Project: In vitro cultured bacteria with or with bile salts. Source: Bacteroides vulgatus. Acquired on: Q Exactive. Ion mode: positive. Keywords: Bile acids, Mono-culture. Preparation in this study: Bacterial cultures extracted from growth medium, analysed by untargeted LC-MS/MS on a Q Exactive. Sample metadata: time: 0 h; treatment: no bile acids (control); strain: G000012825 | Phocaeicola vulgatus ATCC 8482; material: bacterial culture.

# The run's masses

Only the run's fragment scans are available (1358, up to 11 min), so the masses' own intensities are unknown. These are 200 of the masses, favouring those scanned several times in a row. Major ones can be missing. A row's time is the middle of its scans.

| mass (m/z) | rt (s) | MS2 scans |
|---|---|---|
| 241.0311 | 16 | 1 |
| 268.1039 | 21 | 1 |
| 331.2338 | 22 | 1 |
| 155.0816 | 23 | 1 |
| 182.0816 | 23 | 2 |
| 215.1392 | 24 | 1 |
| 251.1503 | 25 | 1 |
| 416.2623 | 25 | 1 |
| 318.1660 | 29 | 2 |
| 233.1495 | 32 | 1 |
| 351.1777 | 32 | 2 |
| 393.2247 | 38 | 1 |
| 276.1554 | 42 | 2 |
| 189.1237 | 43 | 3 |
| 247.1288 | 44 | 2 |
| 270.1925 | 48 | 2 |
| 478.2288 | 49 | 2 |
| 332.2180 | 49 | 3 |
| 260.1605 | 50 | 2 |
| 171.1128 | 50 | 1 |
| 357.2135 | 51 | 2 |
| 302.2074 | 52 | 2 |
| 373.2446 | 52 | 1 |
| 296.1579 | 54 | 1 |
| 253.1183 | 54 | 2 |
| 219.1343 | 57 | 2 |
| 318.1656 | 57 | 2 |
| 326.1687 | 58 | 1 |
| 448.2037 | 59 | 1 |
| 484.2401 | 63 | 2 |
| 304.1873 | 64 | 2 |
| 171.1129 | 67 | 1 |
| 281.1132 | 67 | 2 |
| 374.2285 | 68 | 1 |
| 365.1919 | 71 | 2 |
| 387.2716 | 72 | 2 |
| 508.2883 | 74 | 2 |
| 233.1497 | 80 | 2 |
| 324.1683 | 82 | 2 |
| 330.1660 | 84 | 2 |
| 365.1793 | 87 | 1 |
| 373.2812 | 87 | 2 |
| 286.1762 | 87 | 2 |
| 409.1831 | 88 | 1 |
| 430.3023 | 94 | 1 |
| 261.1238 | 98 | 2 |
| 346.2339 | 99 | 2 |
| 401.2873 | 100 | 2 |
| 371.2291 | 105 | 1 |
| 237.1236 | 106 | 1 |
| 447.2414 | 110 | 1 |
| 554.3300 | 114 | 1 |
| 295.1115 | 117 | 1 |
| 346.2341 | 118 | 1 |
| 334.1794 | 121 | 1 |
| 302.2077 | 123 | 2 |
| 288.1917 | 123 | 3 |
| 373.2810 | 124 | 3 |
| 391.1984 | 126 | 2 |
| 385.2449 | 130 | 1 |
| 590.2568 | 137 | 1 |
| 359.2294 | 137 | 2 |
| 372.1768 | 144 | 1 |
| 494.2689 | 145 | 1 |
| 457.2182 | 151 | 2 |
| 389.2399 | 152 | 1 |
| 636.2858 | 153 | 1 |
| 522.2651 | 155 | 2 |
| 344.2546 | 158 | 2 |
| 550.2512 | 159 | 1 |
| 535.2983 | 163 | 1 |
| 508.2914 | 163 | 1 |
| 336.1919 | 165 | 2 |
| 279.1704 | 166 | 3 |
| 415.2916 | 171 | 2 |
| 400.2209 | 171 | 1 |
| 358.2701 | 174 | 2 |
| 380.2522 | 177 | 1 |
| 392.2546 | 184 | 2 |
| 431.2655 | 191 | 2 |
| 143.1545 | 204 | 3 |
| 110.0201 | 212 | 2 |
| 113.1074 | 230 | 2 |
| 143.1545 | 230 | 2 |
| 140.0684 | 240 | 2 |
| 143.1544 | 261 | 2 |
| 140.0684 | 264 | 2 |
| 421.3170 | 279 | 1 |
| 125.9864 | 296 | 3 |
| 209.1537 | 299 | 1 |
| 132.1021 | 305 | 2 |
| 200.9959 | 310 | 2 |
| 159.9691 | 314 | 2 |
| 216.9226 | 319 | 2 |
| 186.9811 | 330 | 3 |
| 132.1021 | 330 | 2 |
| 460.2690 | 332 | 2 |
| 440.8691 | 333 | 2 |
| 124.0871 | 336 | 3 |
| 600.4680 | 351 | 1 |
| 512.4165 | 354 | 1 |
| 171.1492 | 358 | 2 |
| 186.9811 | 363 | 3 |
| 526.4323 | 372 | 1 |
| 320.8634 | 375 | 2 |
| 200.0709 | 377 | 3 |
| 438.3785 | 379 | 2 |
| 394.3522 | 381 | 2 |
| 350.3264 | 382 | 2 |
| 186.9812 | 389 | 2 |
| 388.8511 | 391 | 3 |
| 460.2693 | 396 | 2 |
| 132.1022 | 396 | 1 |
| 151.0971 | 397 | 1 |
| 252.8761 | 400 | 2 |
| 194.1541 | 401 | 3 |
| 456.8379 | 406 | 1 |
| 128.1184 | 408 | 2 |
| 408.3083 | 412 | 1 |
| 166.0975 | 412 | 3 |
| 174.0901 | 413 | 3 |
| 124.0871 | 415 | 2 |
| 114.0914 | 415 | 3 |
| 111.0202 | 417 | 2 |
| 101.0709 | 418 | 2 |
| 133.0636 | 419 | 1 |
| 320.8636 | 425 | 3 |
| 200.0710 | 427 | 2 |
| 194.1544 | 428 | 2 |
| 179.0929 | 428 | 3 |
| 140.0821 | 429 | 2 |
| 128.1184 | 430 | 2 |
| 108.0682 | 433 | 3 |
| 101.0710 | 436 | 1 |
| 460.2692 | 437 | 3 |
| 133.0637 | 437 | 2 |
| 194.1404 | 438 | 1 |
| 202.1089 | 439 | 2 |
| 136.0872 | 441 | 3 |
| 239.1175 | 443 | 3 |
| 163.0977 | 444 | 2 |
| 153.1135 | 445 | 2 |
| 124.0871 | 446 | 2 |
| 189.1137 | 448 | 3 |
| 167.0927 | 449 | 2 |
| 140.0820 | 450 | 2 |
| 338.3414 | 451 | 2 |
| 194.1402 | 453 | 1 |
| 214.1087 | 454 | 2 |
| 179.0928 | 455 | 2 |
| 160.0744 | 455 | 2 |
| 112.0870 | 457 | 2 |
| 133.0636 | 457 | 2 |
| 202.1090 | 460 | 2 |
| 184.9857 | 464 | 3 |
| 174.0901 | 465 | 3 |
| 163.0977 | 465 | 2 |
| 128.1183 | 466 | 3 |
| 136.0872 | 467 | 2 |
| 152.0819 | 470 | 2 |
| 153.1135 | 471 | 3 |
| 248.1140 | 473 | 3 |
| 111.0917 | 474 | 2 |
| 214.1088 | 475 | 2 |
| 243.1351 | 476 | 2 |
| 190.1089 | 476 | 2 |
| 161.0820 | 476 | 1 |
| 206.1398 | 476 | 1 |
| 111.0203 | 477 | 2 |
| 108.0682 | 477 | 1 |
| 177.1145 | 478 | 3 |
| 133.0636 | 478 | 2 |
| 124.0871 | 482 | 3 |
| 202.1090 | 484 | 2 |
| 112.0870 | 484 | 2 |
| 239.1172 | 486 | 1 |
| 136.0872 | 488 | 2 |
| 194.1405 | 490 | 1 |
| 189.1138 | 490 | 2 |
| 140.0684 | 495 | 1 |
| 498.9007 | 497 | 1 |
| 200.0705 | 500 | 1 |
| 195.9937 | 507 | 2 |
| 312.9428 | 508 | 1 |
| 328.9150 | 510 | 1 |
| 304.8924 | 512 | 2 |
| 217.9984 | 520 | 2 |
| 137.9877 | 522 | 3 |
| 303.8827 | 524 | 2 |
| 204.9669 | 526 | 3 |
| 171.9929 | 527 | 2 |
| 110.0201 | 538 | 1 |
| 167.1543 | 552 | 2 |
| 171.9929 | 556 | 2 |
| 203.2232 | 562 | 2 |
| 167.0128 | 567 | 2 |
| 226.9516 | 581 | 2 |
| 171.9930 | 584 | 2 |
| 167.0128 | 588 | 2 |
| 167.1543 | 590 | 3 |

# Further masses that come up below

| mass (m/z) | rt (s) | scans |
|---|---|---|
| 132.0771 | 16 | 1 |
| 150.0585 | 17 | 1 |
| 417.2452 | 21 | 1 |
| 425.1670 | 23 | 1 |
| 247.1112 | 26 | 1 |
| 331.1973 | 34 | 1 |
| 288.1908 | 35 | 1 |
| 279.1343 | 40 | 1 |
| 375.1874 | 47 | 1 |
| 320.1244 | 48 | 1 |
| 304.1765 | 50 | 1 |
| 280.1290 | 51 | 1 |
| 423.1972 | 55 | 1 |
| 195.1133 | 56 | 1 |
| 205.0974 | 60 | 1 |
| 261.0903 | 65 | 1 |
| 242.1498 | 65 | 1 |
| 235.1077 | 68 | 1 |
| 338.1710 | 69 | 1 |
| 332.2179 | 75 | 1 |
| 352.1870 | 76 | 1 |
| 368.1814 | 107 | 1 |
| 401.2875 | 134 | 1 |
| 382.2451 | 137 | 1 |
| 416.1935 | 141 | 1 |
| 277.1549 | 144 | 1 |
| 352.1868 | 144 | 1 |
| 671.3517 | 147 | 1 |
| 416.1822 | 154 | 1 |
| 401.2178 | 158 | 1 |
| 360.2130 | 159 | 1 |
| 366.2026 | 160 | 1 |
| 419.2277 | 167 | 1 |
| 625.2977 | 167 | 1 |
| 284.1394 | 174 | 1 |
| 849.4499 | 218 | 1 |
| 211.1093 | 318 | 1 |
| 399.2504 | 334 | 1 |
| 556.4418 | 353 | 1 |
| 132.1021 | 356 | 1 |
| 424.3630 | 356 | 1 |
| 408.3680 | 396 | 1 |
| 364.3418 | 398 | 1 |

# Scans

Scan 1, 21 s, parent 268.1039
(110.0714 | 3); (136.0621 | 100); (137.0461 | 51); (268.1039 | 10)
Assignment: [M+H]+ of C10H13N5O4: Adenosine, Nc1ncnc2c1ncn2C1OC(CO)C(O)C1O. Class: Purine nucleosides.
Annotated peaks:
  m/z 136.0621 C5H6N5+ protonated adenine
  m/z 137.0461 C5H5N4O+
  m/z 268.1039 C10H14N5O4+ (precursor)
Chance of each structure for C10H13N5O4 [M+H]+:
  Adenosine, Nc1ncnc2c1ncn2C1OC(CO)C(O)C1O (0.92)
  other (0.08)

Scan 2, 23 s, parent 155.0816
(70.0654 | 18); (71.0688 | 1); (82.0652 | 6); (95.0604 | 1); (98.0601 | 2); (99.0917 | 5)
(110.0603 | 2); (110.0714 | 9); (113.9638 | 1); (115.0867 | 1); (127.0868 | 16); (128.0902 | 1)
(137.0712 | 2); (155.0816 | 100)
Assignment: [M+H]+ of C7H10N2O2; probably Cyclo-prolylglycine, O=C1NCC(=O)N2CCCC12 or a near isomer. Class: Carboxylic acids and derivatives.
Annotated peaks:
  m/z 70.0654 C4H8N+ (loss of C3H3NO2)
  m/z 82.0652 C5H8N+ (loss of C2H3NO2)
  m/z 98.0601 C5H8NO+ (loss of C2H3NO)
  m/z 99.0917 C5H11N2+ (loss of C2O2)
  m/z 110.0603 C6H8NO+ (loss of CH3NO)
  m/z 127.0868 C6H11N2O+ (loss of CO)
  m/z 137.0712 C7H9N2O+ (loss of H2O)
  m/z 155.0816 C7H11N2O2+ (precursor)

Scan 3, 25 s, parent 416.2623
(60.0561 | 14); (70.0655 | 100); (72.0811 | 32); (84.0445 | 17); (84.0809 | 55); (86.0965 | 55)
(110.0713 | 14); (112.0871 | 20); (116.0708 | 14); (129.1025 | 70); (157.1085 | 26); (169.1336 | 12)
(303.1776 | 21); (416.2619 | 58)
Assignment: [M+H]+ of C17H33N7O5; a weak lead is Ile-Gln-Arg, CCC(C)C(N)C(=O)NC(CCC(N)=O)C(=O)NC(CCCN=C(N)N)C(=O)O or something close to it. Class: Polypeptides.
Annotated peaks:
  m/z 70.0655 C4H8N+
  m/z 72.0811 C4H10N+
  m/z 84.0445 C4H6NO+
  m/z 84.0809 C5H10N+
  m/z 86.0965 C5H12N+
  m/z 110.0713 C5H8N3+
  m/z 112.0871 C5H10N3+
  m/z 116.0708 C5H10NO2+
  m/z 129.1025 C6H13N2O+
  m/z 157.1085 C6H13N4O+
  m/z 169.1336 C9H17N2O+
  m/z 303.1776 C11H23N6O4+
  m/z 416.2619 C17H34N7O5+ (precursor)

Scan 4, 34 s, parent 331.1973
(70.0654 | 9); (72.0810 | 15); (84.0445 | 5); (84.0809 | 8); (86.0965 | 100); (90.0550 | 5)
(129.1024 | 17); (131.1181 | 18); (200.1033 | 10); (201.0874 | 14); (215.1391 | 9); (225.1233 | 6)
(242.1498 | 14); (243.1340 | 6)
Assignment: [M+H]+ of C14H26N4O5; a weak lead is Leu-Gln-Ala, CC(C)CC(N)C(=O)NC(CCC(N)=O)C(=O)NC(C)C(=O)O or something close to it.
Annotated peaks:
  m/z 70.0654 C4H8N+
  m/z 72.0810 C4H10N+
  m/z 84.0445 C4H6NO+
  m/z 84.0809 C5H10N+
  m/z 86.0965 C5H12N+
  m/z 90.0550 C3H8NO2+
  m/z 129.1024 C6H13N2O+
  m/z 131.1181 C6H15N2O+
  m/z 200.1033 C8H14N3O3+
  m/z 201.0874 C8H13N2O4+
  m/z 215.1391 C10H19N2O3+
  m/z 225.1233 C11H17N2O3+
  m/z 242.1498 C11H20N3O3+ (loss of C3H7NO2)
  m/z 243.1340 C11H19N2O4+ (loss of C3H8N2O)

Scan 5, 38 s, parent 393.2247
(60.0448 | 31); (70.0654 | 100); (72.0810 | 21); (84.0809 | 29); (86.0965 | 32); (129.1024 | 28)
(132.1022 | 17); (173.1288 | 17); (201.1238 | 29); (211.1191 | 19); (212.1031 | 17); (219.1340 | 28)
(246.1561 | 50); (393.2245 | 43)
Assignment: [M+H]+ of C18H28N6O4; a weak lead is Ala-Arg-Phe, CC(N)C(=O)NC(CCCN=C(N)N)C(=O)NC(Cc1ccccc1)C(=O)O or something close to it. Class: Polypeptides.
Annotated peaks:
  m/z 60.0448 C2H6NO+
  m/z 70.0654 C4H8N+
  m/z 72.0810 C4H10N+
  m/z 84.0809 C5H10N+
  m/z 86.0965 C5H12N+
  m/z 129.1024 C6H13N2O+
  m/z 132.1022 C6H14NO2+
  m/z 173.1288 C8H17N2O2+
  m/z 201.1238 C9H17N2O3+
  m/z 211.1191 C9H15N4O2+
  m/z 212.1031 C9H14N3O3+
  m/z 219.1340 C9H19N2O4+
  m/z 246.1561 C9H20N5O3+
  m/z 393.2245 C18H29N6O4+ (precursor)
Chance of each structure for C18H28N6O4 [M+H]+:
  Ala-Arg-Phe, CC(N)C(=O)NC(CCCN=C(N)N)C(=O)NC(Cc1ccccc1)C(=O)O (0.18)
  Phe-Ala-Arg, CC(NC(=O)C(N)Cc1ccccc1)C(=O)NC(CCCNC(=N)N)C(=O)O (0.12)
  other (0.70)

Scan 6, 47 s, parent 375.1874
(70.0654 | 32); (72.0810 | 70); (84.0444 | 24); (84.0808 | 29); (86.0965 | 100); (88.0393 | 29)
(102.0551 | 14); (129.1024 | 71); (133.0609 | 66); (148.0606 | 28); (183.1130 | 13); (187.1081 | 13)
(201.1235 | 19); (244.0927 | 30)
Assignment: [M+H]+ of C15H26N4O7; a weak lead is Leu-Asp-Gln, CC(C)CC(N)C(=O)NC(CC(=O)O)C(=O)NC(CCC(N)=O)C(=O)O or something close to it.
Annotated peaks:
  m/z 70.0654 C4H8N+
  m/z 72.0810 C4H10N+
  m/z 84.0444 C4H6NO+
  m/z 84.0808 C5H10N+
  m/z 86.0965 C5H12N+
  m/z 88.0393 C3H6NO2+
  m/z 102.0551 C4H8NO2+
  m/z 129.1024 C6H13N2O+
  m/z 133.0609 C4H9N2O3+
  m/z 148.0606 C5H10NO4+
  m/z 183.1130 C9H15N2O2+
  m/z 187.1081 C8H15N2O3+
  m/z 201.1235 C9H17N2O3+
  m/z 244.0927 C9H14N3O5+

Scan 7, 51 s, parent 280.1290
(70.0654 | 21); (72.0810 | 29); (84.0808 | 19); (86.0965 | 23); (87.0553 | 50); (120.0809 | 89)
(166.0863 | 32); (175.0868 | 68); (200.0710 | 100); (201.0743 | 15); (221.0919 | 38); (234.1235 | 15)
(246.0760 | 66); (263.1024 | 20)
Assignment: Putatively asparaginyl-phenylalanine (C13H17N3O4, [M+H]+): C(c1ccccc1)C(NC(=O)C(N)CC(N)=O)C(=O)O. Compound class: Organic acids and derivatives > Carboxylic acids and derivatives.
Annotated peaks:
  m/z 70.0654 C4H8N+
  m/z 72.0810 C4H10N+
  m/z 84.0808 C5H10N+
  m/z 86.0965 C5H12N+
  m/z 87.0553 C3H7N2O+
  m/z 120.0809 C8H10N+ phenylalanine immonium
  m/z 166.0863 C9H12NO2+ (*NC(Cc1ccccc1)C(=O)O)
  m/z 175.0868 C10H11N2O+
  m/z 200.0710 C12H10NO2+
  m/z 221.0919 C11H13N2O3+ (*C(N)C(=O)NC(Cc1ccccc1)C(=O)O)
  m/z 234.1235 C12H16N3O2+ (loss of CH2O2)
  m/z 263.1024 C13H15N2O4+ (loss of NH3)

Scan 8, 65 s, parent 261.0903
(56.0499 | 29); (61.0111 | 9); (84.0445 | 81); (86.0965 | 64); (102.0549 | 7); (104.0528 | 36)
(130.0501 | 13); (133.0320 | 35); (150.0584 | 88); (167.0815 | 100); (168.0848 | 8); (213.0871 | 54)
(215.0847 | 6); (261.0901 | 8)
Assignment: Level 2: PyroGlu-Met | C10H16N2O4S | [M+H]+ | C1CC(=O)NC1C(=O)NC(CCSC)C(=O)O. (Organic acids and derivatives > Carboxylic acids and derivatives).
Annotated peaks:
  m/z 84.0445 C4H6NO+ (*C1CCC(=O)N1)
  m/z 86.0965 C5H12N+
  m/z 102.0549 C4H8NO2+
  m/z 104.0528 C4H10NS+
  m/z 130.0501 C5H8NO3+
  m/z 133.0320 C5H9O2S+ (*C(CCSC)C(=O)O)
  m/z 150.0584 C5H12NO2S+ (*NC(CCSC)C(=O)O)
  m/z 167.0815 C8H11N2O2+ (loss of C2H6O2S)
  m/z 213.0871 C9H13N2O4+ (loss of CH4S)
  m/z 215.0847 C9H15N2O2S+ (loss of CH2O2)
  m/z 261.0901 C10H17N2O4S+ (precursor)

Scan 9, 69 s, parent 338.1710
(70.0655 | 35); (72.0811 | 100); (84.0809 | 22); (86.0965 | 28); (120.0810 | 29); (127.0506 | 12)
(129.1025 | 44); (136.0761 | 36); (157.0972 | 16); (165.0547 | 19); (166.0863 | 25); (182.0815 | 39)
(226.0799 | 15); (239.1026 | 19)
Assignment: [M+H]+ of C16H23N3O5; a weak lead is Val-Gly-Tyr, CC(C)C(N)C(=O)NCC(=O)NC(Cc1ccc(O)cc1)C(=O)O or something close to it.
Annotated peaks:
  m/z 70.0655 C4H8N+
  m/z 72.0811 C4H10N+
  m/z 84.0809 C5H10N+
  m/z 86.0965 C5H12N+
  m/z 120.0810 C8H10N+
  m/z 127.0506 C5H7N2O2+
  m/z 129.1025 C6H13N2O+
  m/z 136.0761 C8H10NO+
  m/z 157.0972 C7H13N2O2+
  m/z 165.0547 C9H9O3+
  m/z 166.0863 C9H12NO2+
  m/z 182.0815 C9H12NO3+
  m/z 239.1026 C11H15N2O4+ (loss of C5H9NO)
Chance of each structure for C16H23N3O5 [M+H]+:
  Val-Gly-Tyr, CC(C)C(N)C(=O)NCC(=O)NC(Cc1ccc(O)cc1)C(=O)O (0.34)
  Gly-Val-Tyr, CC(C)C(NC(=O)CN)C(=O)NC(Cc1ccc(O)cc1)C(=O)O (0.08)
  other (0.58)

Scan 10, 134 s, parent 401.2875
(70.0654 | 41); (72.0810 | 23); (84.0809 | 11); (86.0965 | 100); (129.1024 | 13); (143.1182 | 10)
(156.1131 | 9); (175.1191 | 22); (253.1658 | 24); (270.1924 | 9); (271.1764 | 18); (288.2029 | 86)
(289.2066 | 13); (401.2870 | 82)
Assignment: [M+H]+ of C18H36N6O4; a weak lead is Ile-Arg-Leu, CCC(C)C(N)C(=O)NC(CCCN=C(N)N)C(=O)NC(CC(C)C)C(=O)O or something close to it. Class: Polypeptides.
Annotated peaks:
  m/z 70.0654 C4H8N+
  m/z 72.0810 C4H10N+
  m/z 84.0809 C5H10N+
  m/z 86.0965 C5H12N+
  m/z 129.1024 C6H13N2O+
  m/z 143.1182 C7H15N2O+
  m/z 156.1131 C7H14N3O+
  m/z 175.1191 C6H15N4O2+
  m/z 253.1658 C12H21N4O2+
  m/z 270.1924 C12H24N5O2+
  m/z 271.1764 C12H23N4O3+
  m/z 288.2029 C12H26N5O3+
  m/z 401.2870 C18H37N6O4+ (precursor)

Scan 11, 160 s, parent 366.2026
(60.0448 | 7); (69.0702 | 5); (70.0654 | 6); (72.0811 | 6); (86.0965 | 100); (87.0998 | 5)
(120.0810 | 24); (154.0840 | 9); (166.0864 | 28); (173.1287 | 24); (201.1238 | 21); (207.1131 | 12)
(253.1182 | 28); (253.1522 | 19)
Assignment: [M+H]+ of C18H27N3O5; a weak lead is Ile-Ser-Phe, CCC(C)C(N)C(=O)NC(CO)C(=O)NC(Cc1ccccc1)C(=O)O or something close to it. Class: Polypeptides.
Annotated peaks:
  m/z 60.0448 C2H6NO+
  m/z 69.0702 C5H9+
  m/z 70.0654 C4H8N+
  m/z 72.0811 C4H10N+
  m/z 86.0965 C5H12N+
  m/z 120.0810 C8H10N+
  m/z 166.0864 C9H12NO2+
  m/z 173.1287 C8H17N2O2+
  m/z 201.1238 C9H17N2O3+
  m/z 207.1131 C11H15N2O2+
  m/z 253.1182 C12H17N2O4+

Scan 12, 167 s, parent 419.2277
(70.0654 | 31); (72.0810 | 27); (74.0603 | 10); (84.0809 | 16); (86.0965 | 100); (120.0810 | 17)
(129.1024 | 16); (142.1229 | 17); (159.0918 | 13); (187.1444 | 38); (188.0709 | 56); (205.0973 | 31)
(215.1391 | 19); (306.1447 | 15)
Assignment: [M+H]+ of C21H30N4O5; a weak lead is CCC(C)C(N)C(=O)NC(C(=O)NC(Cc1c[nH]c2ccccc12)C(=O)O)C(C)O or something close to it. Class: Polypeptides.
Annotated peaks:
  m/z 70.0654 C4H8N+
  m/z 72.0810 C4H10N+
  m/z 74.0603 C3H8NO+
  m/z 84.0809 C5H10N+
  m/z 86.0965 C5H12N+
  m/z 120.0810 C8H10N+
  m/z 129.1024 C6H13N2O+
  m/z 142.1229 C8H16NO+
  m/z 159.0918 C10H11N2+
  m/z 187.1444 C9H19N2O2+
  m/z 188.0709 C11H10NO2+
  m/z 205.0973 C11H13N2O2+
  m/z 215.1391 C10H19N2O3+
  m/z 306.1447 C15H20N3O4+
Chance of each structure for C21H30N4O5 [M+H]+:
  CCC(C)C(N)C(=O)NC(C(=O)NC(Cc1c[nH]c2ccccc12)C(=O)O)C(C)O (0.34)
  CCC(C)C(NC(=O)C(N)C(C)O)C(=O)NC(Cc1c[nH]c2ccccc12)C(=O)O (0.03)
  other (0.63)

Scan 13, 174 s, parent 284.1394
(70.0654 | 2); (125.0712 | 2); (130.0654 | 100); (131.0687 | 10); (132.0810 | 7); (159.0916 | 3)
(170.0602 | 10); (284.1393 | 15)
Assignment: [M+H]+, C16H17N3O2, O=C1NC(Cc2c[nH]c3ccccc23)C(=O)N2CCCC12, cyclo(L-Trp-L-Pro) [level 2]. Class: Organic acids and derivatives / Carboxylic acids and derivatives.
Annotated peaks:
  m/z 125.0712 C6H9N2O+
  m/z 130.0654 C9H8N+ indolylmethyl (quinolinium)
  m/z 132.0810 C9H10N+ (*Cc1c[nH]c2ccccc12)
  m/z 159.0916 C10H11N2+ tryptophan immonium
  m/z 170.0602 C11H8NO+
  m/z 284.1393 C16H18N3O2+ (precursor)

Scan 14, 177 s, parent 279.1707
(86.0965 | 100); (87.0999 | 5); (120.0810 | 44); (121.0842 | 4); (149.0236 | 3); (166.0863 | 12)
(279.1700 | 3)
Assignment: C15H22N2O3, seen as [M+H]+. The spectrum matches H-Leu-Phe-OH, CC(C)CC(N)C(=O)NC(Cc1ccccc1)C(=O)O (MSI level 2). Isomers are not excluded. Belongs to Carboxylic acids and derivatives.
Annotated peaks:
  m/z 86.0965 C5H12N+
  m/z 120.0810 C8H10N+
  m/z 166.0863 C9H12NO2+
  m/z 279.1700 C15H23N2O3+ (precursor)

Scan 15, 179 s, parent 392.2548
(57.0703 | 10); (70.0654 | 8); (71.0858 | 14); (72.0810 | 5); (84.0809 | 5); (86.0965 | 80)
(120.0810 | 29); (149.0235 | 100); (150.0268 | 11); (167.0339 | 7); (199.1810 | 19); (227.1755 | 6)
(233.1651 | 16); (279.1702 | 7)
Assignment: [M+H]+ of C21H33N3O4; a weak lead is Leu-Leu-Phe, CC(C)CC(N)C(=O)NC(CC(C)C)C(=O)NC(Cc1ccccc1)C(=O)O or something close to it. Class: Polypeptides.
Annotated peaks:
  m/z 57.0703 C4H9+
  m/z 70.0654 C4H8N+
  m/z 71.0858 C5H11+
  m/z 72.0810 C4H10N+
  m/z 84.0809 C5H10N+
  m/z 86.0965 C5H12N+
  m/z 120.0810 C8H10N+
  m/z 149.0235 C8H5O3+
  m/z 167.0339 C8H7O4+
  m/z 199.1810 C11H23N2O+
  m/z 227.1755 C12H23N2O2+
  m/z 233.1651 C14H21N2O+
  m/z 279.1702 C15H23N2O3+
Chance of each structure for C21H33N3O4 [M+H]+:
  Leu-Leu-Phe, CC(C)CC(N)C(=O)NC(CC(C)C)C(=O)NC(Cc1ccccc1)C(=O)O (0.23)
  Leu-Ile-Phe, CCC(C)C(NC(=O)C(N)CC(C)C)C(=O)NC(Cc1ccccc1)C(=O)O (0.10)
  Ile-Leu-Phe, CCC(C)C(N)C(=O)NC(CC(C)C)C(=O)NC(Cc1ccccc1)C(=O)O (0.06)
  Ile-Ile-Phe, CCC(C)C(N)C(=O)NC(C(=O)NC(Cc1ccccc1)C(=O)O)C(C)CC (0.06)
  other (0.55)

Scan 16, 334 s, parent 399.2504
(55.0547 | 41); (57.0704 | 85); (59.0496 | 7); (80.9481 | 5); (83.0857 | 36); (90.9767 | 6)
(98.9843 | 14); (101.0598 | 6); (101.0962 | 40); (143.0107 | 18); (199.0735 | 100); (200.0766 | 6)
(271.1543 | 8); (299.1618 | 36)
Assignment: [M+H]+ of C18H39O7P: Tri(butoxyethyl)phosphate, CCCCOCCOP(=O)(OCCOCCCC)OCCOCCCC. Class: Organic phosphoric acids and derivatives.
Annotated peaks:
  m/z 55.0547 C4H7+
  m/z 57.0704 C4H9+ (*CCCC)
  m/z 59.0496 C3H7O+
  m/z 83.0857 C6H11+
  m/z 98.9843 H4O4P+
  m/z 101.0598 C5H9O2+
  m/z 101.0962 C6H13O+ (*CCOCCCC)
  m/z 143.0107 C2H8O5P+
  m/z 199.0735 C6H16O5P+
  m/z 299.1618 C12H28O6P+ (*OP(=O)(OCCOCCCC)OCCOCCCC)
Chance of each structure for C18H39O7P [M+H]+:
  Tri(butoxyethyl)phosphate, CCCCOCCOP(=O)(OCCOCCCC)OCCOCCCC (0.96)
  other (0.04)

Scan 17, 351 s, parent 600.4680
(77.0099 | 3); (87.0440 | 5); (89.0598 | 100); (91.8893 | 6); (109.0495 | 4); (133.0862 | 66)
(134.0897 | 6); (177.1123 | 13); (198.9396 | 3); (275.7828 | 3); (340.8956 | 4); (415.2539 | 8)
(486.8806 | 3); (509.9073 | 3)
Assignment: [M+NH4]+ of C30H62O10; probably Polidocanol, CCCCCCCCCCCCOCCOCCOCCOCCOCCOCCOCCOCCOCCO or a near isomer. Class: Organooxygen compounds.
Annotated peaks:
  m/z 87.0440 C4H7O2+
  m/z 89.0598 C4H9O2+
  m/z 133.0862 C6H13O3+
  m/z 177.1123 C8H17O4+
  m/z 415.2539 C18H39O10+

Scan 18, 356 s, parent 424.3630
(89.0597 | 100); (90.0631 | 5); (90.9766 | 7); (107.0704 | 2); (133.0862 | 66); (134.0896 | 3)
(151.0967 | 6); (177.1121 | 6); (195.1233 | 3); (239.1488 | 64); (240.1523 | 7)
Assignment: [M+NH4]+ of C22H46O6; probably Laureth-5, CCCCCCCCCCCCOCCOCCOCCOCCOCCO or a near isomer. Class: Organooxygen compounds.
Annotated peaks:
  m/z 151.0967 C6H15O4+
  m/z 239.1488 C10H23O6+
Chance of each structure for C22H46O6 [M+NH4]+:
  Laureth-5, CCCCCCCCCCCCOCCOCCOCCOCCOCCO (0.49)
  CCCCCCCCCCC(C)OCCOCCOCCOCCOCCO (0.17)
  CCCCCCCCCC(CC)OCCOCCOCCOCCOCCO (0.09)
  CCCCCCCC(CCCC)OCCOCCOCCOCCOCCO (0.04)
  other (0.21)

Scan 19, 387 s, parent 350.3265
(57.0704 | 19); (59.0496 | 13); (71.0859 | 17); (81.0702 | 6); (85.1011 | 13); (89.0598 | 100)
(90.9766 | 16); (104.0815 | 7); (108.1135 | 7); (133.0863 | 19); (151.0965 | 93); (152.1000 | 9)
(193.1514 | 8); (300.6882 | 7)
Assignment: [M+NH4]+ of C19H40O4; a weak lead is 2-[2-(2-tridecoxyethoxy)ethoxy]ethanol, CCCCCCCCCCCCCOCCOCCOCCO or something close to it. Class: Organooxygen compounds.
Annotated peaks:
  m/z 57.0704 C4H9+
  m/z 59.0496 C3H7O+
  m/z 71.0859 C5H11+
  m/z 81.0702 C6H9+
  m/z 85.1011 C6H13+
  m/z 151.0965 C6H15O4+

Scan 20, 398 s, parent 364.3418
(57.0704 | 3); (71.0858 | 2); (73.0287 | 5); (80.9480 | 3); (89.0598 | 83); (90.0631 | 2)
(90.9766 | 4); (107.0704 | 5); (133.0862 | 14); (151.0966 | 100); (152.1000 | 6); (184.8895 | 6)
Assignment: [M+NH4]+ of C20H42O4; a weak lead is 2-[2-(2-tetradecoxyethoxy)ethoxy]ethanol, CCCCCCCCCCCCCCOCCOCCOCCO or something close to it. Class: Organooxygen compounds.
Annotated peaks:
  m/z 73.0287 C3H5O2+
  m/z 107.0704 C4H11O3+
  m/z 151.0966 C6H15O4+

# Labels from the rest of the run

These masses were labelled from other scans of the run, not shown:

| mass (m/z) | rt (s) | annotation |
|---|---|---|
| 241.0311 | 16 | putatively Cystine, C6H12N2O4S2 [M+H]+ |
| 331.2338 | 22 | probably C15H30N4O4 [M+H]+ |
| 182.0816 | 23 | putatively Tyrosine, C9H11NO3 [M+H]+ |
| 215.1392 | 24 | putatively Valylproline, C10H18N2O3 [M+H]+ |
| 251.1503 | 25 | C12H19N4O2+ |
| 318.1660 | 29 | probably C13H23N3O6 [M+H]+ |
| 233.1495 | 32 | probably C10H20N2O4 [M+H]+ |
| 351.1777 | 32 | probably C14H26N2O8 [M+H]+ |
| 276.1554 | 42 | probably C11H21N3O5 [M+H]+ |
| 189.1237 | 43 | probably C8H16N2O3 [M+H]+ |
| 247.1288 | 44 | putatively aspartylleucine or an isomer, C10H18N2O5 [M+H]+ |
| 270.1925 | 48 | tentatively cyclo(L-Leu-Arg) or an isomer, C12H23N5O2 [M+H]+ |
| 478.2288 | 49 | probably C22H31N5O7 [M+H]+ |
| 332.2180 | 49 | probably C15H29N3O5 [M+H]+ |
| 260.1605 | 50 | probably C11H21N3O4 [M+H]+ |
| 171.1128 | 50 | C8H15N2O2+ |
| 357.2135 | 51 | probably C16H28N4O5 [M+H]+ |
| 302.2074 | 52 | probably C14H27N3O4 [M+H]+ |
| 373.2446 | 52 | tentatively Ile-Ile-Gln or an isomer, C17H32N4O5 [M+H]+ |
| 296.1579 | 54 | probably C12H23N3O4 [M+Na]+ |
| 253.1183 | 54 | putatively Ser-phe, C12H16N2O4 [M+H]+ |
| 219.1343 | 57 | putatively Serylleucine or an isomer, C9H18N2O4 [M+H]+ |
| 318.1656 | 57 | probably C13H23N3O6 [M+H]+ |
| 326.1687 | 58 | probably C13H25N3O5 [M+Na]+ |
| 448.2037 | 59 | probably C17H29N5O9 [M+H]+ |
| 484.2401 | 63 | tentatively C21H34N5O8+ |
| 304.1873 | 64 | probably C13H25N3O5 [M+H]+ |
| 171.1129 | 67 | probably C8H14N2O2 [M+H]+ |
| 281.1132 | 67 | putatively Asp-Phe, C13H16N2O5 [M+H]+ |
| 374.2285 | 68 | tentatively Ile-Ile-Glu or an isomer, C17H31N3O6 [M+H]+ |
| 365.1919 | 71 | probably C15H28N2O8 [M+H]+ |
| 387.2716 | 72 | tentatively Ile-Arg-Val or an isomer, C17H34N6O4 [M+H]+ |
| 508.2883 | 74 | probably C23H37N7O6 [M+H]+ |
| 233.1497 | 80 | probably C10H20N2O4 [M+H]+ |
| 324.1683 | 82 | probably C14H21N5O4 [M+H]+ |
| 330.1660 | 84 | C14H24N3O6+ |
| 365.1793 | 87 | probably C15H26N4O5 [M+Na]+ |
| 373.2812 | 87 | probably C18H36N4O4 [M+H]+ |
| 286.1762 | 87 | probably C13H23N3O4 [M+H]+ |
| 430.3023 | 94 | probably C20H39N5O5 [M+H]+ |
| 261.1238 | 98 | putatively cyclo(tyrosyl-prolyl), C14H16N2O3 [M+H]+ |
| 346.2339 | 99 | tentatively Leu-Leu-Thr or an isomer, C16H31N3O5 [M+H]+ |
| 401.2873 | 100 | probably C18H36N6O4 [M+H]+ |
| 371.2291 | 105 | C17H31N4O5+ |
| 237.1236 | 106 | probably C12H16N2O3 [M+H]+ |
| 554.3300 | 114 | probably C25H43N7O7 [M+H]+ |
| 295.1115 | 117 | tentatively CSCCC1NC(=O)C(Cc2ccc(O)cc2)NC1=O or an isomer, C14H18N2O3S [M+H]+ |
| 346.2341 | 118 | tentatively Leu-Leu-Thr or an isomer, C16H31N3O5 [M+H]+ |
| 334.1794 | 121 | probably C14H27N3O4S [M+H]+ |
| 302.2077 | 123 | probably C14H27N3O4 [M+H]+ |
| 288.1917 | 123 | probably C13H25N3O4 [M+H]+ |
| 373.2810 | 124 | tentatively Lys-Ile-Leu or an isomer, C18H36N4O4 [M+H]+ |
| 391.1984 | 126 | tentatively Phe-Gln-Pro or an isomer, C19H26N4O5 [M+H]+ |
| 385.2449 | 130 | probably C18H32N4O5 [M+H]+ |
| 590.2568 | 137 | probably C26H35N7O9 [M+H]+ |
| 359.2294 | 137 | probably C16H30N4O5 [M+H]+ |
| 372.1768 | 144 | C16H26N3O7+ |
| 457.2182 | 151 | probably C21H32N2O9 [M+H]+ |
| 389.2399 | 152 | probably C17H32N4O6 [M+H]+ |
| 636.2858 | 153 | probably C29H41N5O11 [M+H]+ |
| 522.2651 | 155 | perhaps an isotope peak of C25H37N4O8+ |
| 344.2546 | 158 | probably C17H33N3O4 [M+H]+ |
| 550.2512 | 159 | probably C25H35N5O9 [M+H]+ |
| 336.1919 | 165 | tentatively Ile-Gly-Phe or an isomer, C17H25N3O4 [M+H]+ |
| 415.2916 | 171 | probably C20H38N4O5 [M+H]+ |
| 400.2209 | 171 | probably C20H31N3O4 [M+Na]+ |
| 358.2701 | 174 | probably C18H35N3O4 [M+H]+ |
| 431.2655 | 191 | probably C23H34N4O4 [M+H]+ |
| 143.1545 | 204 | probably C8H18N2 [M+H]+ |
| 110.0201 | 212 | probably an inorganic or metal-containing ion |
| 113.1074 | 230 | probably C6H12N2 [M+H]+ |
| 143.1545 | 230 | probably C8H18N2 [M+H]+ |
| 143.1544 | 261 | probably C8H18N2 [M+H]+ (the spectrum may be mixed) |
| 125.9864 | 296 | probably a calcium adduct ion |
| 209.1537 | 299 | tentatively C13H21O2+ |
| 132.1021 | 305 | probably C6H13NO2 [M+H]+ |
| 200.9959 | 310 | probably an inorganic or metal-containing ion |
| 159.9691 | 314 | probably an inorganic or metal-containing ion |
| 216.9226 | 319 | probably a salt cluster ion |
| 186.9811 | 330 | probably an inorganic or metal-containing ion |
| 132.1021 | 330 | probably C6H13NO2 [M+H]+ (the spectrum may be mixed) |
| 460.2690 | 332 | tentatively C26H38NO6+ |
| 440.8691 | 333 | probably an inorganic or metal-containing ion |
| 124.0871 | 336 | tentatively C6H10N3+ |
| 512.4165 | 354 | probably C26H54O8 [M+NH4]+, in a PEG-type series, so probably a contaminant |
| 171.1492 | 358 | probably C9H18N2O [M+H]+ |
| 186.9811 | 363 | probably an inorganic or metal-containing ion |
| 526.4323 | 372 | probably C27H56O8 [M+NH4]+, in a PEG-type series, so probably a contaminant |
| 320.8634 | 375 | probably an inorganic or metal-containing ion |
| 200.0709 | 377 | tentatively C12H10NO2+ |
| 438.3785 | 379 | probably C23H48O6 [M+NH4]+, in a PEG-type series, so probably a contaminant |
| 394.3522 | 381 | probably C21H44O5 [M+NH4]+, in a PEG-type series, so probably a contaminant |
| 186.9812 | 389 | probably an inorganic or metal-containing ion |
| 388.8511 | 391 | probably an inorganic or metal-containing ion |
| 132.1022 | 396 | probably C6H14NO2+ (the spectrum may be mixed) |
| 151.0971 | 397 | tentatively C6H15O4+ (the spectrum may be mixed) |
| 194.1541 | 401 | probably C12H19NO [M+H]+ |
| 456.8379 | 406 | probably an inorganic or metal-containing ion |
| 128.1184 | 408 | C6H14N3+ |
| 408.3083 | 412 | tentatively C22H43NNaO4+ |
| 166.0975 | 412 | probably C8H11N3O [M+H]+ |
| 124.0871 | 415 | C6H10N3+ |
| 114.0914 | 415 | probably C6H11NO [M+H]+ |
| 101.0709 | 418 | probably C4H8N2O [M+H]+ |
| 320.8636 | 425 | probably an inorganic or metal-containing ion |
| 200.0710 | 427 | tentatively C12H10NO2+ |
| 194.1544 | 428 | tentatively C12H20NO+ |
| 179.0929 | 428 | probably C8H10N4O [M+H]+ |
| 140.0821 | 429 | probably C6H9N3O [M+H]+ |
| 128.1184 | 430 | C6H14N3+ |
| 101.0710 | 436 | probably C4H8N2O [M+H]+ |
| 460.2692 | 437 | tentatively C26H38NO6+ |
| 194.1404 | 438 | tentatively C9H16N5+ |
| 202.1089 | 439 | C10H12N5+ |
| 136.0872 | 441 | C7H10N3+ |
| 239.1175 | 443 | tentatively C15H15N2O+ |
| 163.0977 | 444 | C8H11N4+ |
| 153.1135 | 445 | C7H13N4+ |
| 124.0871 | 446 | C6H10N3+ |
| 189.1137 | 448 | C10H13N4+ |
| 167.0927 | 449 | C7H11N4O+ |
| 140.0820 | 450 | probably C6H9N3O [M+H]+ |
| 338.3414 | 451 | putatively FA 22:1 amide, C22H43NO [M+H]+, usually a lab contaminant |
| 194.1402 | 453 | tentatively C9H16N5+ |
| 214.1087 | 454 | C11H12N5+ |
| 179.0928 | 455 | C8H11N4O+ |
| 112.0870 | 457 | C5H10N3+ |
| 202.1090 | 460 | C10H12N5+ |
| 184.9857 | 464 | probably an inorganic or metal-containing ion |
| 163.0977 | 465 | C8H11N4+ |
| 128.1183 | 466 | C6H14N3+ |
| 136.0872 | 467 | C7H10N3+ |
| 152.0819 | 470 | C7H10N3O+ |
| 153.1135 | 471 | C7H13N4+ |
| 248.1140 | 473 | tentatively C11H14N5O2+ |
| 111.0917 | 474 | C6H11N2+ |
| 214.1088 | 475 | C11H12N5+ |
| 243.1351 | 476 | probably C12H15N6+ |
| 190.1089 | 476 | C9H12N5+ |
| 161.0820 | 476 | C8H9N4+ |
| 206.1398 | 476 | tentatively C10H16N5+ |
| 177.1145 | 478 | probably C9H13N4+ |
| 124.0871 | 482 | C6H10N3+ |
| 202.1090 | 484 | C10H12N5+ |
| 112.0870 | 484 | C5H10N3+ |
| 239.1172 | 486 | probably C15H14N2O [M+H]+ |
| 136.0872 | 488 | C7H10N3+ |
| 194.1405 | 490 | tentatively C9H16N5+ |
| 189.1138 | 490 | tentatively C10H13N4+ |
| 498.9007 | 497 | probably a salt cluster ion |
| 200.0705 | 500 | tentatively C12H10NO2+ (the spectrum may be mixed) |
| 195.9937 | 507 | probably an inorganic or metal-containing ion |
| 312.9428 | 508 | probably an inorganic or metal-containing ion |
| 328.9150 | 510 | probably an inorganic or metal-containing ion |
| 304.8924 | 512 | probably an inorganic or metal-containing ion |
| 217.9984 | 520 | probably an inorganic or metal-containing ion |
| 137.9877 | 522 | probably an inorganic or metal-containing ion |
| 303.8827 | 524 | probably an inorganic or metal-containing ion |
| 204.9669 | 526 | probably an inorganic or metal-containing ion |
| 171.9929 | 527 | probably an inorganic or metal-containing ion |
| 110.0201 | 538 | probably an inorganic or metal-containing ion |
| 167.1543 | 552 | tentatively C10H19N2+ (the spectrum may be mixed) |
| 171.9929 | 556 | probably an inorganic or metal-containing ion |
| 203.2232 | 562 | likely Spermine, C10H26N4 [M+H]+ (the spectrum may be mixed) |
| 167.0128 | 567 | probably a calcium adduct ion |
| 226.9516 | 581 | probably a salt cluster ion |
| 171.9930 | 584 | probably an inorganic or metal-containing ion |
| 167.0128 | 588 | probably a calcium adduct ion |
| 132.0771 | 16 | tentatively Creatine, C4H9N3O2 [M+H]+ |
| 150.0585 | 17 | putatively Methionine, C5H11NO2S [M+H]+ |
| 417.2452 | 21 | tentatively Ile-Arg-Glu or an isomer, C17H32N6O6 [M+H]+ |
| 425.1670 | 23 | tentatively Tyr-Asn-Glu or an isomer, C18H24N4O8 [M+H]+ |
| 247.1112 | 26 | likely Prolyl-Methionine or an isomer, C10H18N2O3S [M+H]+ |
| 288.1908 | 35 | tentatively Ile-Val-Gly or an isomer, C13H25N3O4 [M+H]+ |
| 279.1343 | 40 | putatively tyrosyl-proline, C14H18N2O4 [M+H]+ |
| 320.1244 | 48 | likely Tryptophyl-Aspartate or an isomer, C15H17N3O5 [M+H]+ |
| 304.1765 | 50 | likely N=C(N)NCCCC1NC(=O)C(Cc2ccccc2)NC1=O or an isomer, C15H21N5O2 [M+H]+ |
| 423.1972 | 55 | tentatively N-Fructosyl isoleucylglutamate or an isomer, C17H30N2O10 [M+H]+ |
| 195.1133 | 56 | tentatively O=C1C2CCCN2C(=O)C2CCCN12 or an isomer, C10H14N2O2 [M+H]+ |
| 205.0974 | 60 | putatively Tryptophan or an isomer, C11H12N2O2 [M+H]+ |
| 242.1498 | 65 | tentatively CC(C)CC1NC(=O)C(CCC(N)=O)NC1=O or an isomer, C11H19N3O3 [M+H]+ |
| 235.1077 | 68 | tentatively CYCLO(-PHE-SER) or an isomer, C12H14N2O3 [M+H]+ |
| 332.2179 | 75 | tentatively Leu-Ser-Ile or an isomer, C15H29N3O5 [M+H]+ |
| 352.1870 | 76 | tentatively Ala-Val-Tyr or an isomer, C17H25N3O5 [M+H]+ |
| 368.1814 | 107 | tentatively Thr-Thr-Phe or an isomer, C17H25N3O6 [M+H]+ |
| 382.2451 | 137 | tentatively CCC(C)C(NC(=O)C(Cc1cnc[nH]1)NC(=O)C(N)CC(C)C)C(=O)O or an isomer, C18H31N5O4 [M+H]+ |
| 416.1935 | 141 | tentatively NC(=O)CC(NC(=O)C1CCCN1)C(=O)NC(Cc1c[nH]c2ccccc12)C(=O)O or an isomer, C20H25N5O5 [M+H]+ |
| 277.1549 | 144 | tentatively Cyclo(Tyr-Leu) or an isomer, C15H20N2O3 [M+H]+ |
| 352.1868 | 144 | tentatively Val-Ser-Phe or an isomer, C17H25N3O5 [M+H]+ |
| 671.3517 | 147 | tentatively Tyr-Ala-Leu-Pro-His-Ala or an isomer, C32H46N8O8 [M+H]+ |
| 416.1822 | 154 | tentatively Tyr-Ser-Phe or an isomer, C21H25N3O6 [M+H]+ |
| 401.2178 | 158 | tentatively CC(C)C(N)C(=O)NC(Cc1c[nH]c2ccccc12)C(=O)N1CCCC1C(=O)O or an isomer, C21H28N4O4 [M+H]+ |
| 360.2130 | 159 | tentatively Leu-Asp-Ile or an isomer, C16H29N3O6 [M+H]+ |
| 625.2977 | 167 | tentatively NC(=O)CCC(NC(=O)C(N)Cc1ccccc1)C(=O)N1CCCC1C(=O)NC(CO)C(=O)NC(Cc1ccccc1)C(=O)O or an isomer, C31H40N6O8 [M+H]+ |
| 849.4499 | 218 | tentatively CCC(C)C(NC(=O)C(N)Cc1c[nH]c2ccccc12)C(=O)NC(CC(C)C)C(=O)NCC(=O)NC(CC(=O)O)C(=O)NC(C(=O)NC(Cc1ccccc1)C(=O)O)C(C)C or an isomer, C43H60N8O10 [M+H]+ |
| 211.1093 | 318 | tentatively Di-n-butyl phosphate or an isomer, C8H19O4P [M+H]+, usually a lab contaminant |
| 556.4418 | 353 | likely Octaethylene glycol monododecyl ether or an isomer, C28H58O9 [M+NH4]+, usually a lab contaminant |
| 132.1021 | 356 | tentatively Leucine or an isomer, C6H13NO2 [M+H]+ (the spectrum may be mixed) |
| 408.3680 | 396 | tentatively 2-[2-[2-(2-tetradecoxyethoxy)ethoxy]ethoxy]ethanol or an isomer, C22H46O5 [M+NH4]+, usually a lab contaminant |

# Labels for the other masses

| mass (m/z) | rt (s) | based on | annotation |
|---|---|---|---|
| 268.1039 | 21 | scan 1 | Adenosine, C10H13N5O4 [M+H]+ |
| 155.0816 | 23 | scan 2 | likely Cyclo-prolylglycine or an isomer, C7H10N2O2 [M+H]+ |
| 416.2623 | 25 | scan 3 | tentatively Ile-Gln-Arg or an isomer, C17H33N7O5 [M+H]+ |
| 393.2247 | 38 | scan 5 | tentatively Ala-Arg-Phe or an isomer, C18H28N6O4 [M+H]+ |
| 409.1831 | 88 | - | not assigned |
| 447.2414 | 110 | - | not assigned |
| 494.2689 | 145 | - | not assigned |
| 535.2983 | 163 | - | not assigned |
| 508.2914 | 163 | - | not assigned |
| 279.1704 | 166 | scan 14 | putatively H-Leu-Phe-OH or an isomer, C15H22N2O3 [M+H]+ |
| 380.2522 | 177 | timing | probably [M+Na]+ of the molecule that gives 358.2701 (C18H35N3O4) |
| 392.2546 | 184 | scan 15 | tentatively Leu-Leu-Phe or an isomer, C21H33N3O4 [M+H]+ |
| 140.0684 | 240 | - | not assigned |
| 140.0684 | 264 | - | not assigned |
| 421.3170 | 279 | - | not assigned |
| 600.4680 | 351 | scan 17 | likely Polidocanol or an isomer, C30H62O10 [M+NH4]+, usually a lab contaminant |
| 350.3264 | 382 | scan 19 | tentatively 2-[2-(2-tridecoxyethoxy)ethoxy]ethanol or an isomer, C19H40O4 [M+NH4]+, usually a lab contaminant |
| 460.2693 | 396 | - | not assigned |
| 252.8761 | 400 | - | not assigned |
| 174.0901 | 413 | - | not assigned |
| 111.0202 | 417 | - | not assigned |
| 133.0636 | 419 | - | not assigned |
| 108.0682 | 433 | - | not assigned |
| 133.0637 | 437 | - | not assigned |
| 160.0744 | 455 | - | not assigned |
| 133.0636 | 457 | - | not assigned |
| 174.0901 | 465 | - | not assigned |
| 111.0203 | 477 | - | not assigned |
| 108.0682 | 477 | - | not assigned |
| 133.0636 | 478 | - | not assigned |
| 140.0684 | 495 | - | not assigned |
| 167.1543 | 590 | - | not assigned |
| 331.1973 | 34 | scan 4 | tentatively Leu-Gln-Ala or an isomer, C14H26N4O5 [M+H]+ |
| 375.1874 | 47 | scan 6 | tentatively Leu-Asp-Gln or an isomer, C15H26N4O7 [M+H]+ |
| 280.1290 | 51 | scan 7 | putatively asparaginyl-phenylalanine, C13H17N3O4 [M+H]+ |
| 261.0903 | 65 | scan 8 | putatively PyroGlu-Met, C10H16N2O4S [M+H]+ |
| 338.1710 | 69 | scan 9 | tentatively Val-Gly-Tyr or an isomer, C16H23N3O5 [M+H]+ |
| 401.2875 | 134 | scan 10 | tentatively Ile-Arg-Leu or an isomer, C18H36N6O4 [M+H]+ |
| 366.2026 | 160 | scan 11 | tentatively Ile-Ser-Phe or an isomer, C18H27N3O5 [M+H]+ |
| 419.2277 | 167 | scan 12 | tentatively CCC(C)C(N)C(=O)NC(C(=O)NC(Cc1c[nH]c2ccccc12)C(=O)O)C(C)O or an isomer, C21H30N4O5 [M+H]+ |
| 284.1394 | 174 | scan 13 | putatively cyclo(L-Trp-L-Pro), C16H17N3O2 [M+H]+ |
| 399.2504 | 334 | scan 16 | Tri(butoxyethyl)phosphate, C18H39O7P [M+H]+, usually a lab contaminant |
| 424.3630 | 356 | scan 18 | likely Laureth-5 or an isomer, C22H46O6 [M+NH4]+, usually a lab contaminant |
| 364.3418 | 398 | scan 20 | tentatively 2-[2-(2-tetradecoxyethoxy)ethoxy]ethanol or an isomer, C20H42O4 [M+NH4]+, usually a lab contaminant |

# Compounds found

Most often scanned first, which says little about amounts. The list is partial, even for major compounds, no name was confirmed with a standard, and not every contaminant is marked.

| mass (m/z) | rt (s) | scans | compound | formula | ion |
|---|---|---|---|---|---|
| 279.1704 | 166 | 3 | putatively H-Leu-Phe-OH or an isomer | C15H22N2O3 | [M+H]+ |
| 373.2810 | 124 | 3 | tentatively Lys-Ile-Leu or an isomer | C18H36N4O4 | [M+H]+ |
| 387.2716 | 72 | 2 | tentatively Ile-Arg-Val or an isomer | C17H34N6O4 | [M+H]+ |
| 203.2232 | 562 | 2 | likely Spermine (the spectrum may be mixed) | C10H26N4 | [M+H]+ |
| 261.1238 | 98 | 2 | putatively cyclo(tyrosyl-prolyl) | C14H16N2O3 | [M+H]+ |
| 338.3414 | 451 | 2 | putatively FA 22:1 amide, usually a lab contaminant | C22H43NO | [M+H]+ |
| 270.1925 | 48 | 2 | tentatively cyclo(L-Leu-Arg) or an isomer | C12H23N5O2 | [M+H]+ |
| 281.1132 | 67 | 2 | putatively Asp-Phe | C13H16N2O5 | [M+H]+ |
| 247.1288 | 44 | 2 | putatively aspartylleucine or an isomer | C10H18N2O5 | [M+H]+ |
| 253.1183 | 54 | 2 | putatively Ser-phe | C12H16N2O4 | [M+H]+ |
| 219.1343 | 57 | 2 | putatively Serylleucine or an isomer | C9H18N2O4 | [M+H]+ |
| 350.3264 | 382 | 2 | tentatively 2-[2-(2-tridecoxyethoxy)ethoxy]ethanol or an isomer, usually a lab contaminant | C19H40O4 | [M+NH4]+ |
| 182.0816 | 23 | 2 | putatively Tyrosine | C9H11NO3 | [M+H]+ |
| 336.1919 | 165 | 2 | tentatively Ile-Gly-Phe or an isomer | C17H25N3O4 | [M+H]+ |
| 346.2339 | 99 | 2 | tentatively Leu-Leu-Thr or an isomer | C16H31N3O5 | [M+H]+ |
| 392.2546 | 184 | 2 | tentatively Leu-Leu-Phe or an isomer | C21H33N3O4 | [M+H]+ |
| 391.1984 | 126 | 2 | tentatively Phe-Gln-Pro or an isomer | C19H26N4O5 | [M+H]+ |
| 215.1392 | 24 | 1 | putatively Valylproline | C10H18N2O3 | [M+H]+ |
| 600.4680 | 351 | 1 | likely Polidocanol or an isomer, usually a lab contaminant | C30H62O10 | [M+NH4]+ |
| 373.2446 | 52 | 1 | tentatively Ile-Ile-Gln or an isomer | C17H32N4O5 | [M+H]+ |
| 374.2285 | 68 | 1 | tentatively Ile-Ile-Glu or an isomer | C17H31N3O6 | [M+H]+ |
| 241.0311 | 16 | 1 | putatively Cystine | C6H12N2O4S2 | [M+H]+ |
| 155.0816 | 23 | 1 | likely Cyclo-prolylglycine or an isomer | C7H10N2O2 | [M+H]+ |
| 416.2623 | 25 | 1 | tentatively Ile-Gln-Arg or an isomer | C17H33N7O5 | [M+H]+ |
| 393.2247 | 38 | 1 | tentatively Ala-Arg-Phe or an isomer | C18H28N6O4 | [M+H]+ |
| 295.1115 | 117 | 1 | tentatively CSCCC1NC(=O)C(Cc2ccc(O)cc2)NC1=O or an isomer | C14H18N2O3S | [M+H]+ |
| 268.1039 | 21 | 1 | Adenosine | C10H13N5O4 | [M+H]+ |
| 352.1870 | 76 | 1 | tentatively Ala-Val-Tyr or an isomer | C17H25N3O5 | [M+H]+ |
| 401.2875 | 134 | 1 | tentatively Ile-Arg-Leu or an isomer | C18H36N6O4 | [M+H]+ |
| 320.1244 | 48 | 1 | likely Tryptophyl-Aspartate or an isomer | C15H17N3O5 | [M+H]+ |
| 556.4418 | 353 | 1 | likely Octaethylene glycol monododecyl ether or an isomer, usually a lab contaminant | C28H58O9 | [M+NH4]+ |
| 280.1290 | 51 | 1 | putatively asparaginyl-phenylalanine | C13H17N3O4 | [M+H]+ |
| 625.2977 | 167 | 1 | tentatively NC(=O)CCC(NC(=O)C(N)Cc1ccccc1)C(=O)N1CCCC1C(=O)NC(CO)C(=O)NC(Cc1ccccc1)C(=O)O or an isomer | C31H40N6O8 | [M+H]+ |
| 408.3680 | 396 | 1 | tentatively 2-[2-[2-(2-tetradecoxyethoxy)ethoxy]ethoxy]ethanol or an isomer, usually a lab contaminant | C22H46O5 | [M+NH4]+ |
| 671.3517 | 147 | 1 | tentatively Tyr-Ala-Leu-Pro-His-Ala or an isomer | C32H46N8O8 | [M+H]+ |
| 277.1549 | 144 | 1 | tentatively Cyclo(Tyr-Leu) or an isomer | C15H20N2O3 | [M+H]+ |
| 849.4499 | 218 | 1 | tentatively CCC(C)C(NC(=O)C(N)Cc1c[nH]c2ccccc12)C(=O)NC(CC(C)C)C(=O)NCC(=O)NC(CC(=O)O)C(=O)NC(C(=O)NC(Cc1ccccc1)C(=O)O)C(C)C or an isomer | C43H60N8O10 | [M+H]+ |
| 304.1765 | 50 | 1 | likely N=C(N)NCCCC1NC(=O)C(Cc2ccccc2)NC1=O or an isomer | C15H21N5O2 | [M+H]+ |
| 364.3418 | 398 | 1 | tentatively 2-[2-(2-tetradecoxyethoxy)ethoxy]ethanol or an isomer, usually a lab contaminant | C20H42O4 | [M+NH4]+ |
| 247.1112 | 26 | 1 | likely Prolyl-Methionine or an isomer | C10H18N2O3S | [M+H]+ |
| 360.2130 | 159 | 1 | tentatively Leu-Asp-Ile or an isomer | C16H29N3O6 | [M+H]+ |
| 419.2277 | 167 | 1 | tentatively CCC(C)C(N)C(=O)NC(C(=O)NC(Cc1c[nH]c2ccccc12)C(=O)O)C(C)O or an isomer | C21H30N4O5 | [M+H]+ |
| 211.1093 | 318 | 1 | tentatively Di-n-butyl phosphate or an isomer, usually a lab contaminant | C8H19O4P | [M+H]+ |
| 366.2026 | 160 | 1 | tentatively Ile-Ser-Phe or an isomer | C18H27N3O5 | [M+H]+ |
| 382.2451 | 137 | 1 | tentatively CCC(C)C(NC(=O)C(Cc1cnc[nH]1)NC(=O)C(N)CC(C)C)C(=O)O or an isomer | C18H31N5O4 | [M+H]+ |
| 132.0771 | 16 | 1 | tentatively Creatine | C4H9N3O2 | [M+H]+ |
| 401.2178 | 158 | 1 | tentatively CC(C)C(N)C(=O)NC(Cc1c[nH]c2ccccc12)C(=O)N1CCCC1C(=O)O or an isomer | C21H28N4O4 | [M+H]+ |
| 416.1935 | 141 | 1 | tentatively NC(=O)CC(NC(=O)C1CCCN1)C(=O)NC(Cc1c[nH]c2ccccc12)C(=O)O or an isomer | C20H25N5O5 | [M+H]+ |
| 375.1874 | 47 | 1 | tentatively Leu-Asp-Gln or an isomer | C15H26N4O7 | [M+H]+ |
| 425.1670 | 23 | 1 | tentatively Tyr-Asn-Glu or an isomer | C18H24N4O8 | [M+H]+ |
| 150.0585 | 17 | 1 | putatively Methionine | C5H11NO2S | [M+H]+ |
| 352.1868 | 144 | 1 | tentatively Val-Ser-Phe or an isomer | C17H25N3O5 | [M+H]+ |
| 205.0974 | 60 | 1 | putatively Tryptophan or an isomer | C11H12N2O2 | [M+H]+ |
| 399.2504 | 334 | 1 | Tri(butoxyethyl)phosphate, usually a lab contaminant | C18H39O7P | [M+H]+ |
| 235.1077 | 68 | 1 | tentatively CYCLO(-PHE-SER) or an isomer | C12H14N2O3 | [M+H]+ |
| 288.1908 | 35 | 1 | tentatively Ile-Val-Gly or an isomer | C13H25N3O4 | [M+H]+ |
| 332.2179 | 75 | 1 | tentatively Leu-Ser-Ile or an isomer | C15H29N3O5 | [M+H]+ |
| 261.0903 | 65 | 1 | putatively PyroGlu-Met | C10H16N2O4S | [M+H]+ |
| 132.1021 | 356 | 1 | tentatively Leucine or an isomer (the spectrum may be mixed) | C6H13NO2 | [M+H]+ |
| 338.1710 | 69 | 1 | tentatively Val-Gly-Tyr or an isomer | C16H23N3O5 | [M+H]+ |
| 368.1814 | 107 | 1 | tentatively Thr-Thr-Phe or an isomer | C17H25N3O6 | [M+H]+ |
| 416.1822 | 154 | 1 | tentatively Tyr-Ser-Phe or an isomer | C21H25N3O6 | [M+H]+ |
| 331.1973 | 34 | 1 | tentatively Leu-Gln-Ala or an isomer | C14H26N4O5 | [M+H]+ |
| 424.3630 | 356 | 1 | likely Laureth-5 or an isomer, usually a lab contaminant | C22H46O6 | [M+NH4]+ |
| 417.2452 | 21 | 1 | tentatively Ile-Arg-Glu or an isomer | C17H32N6O6 | [M+H]+ |
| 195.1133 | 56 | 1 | tentatively O=C1C2CCCN2C(=O)C2CCCN12 or an isomer | C10H14N2O2 | [M+H]+ |
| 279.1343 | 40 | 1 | putatively tyrosyl-proline | C14H18N2O4 | [M+H]+ |
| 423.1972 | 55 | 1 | tentatively N-Fructosyl isoleucylglutamate or an isomer | C17H30N2O10 | [M+H]+ |
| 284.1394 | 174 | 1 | putatively cyclo(L-Trp-L-Pro) | C16H17N3O2 | [M+H]+ |
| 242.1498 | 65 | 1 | tentatively CC(C)CC1NC(=O)C(CCC(N)=O)NC1=O or an isomer | C11H19N3O3 | [M+H]+ |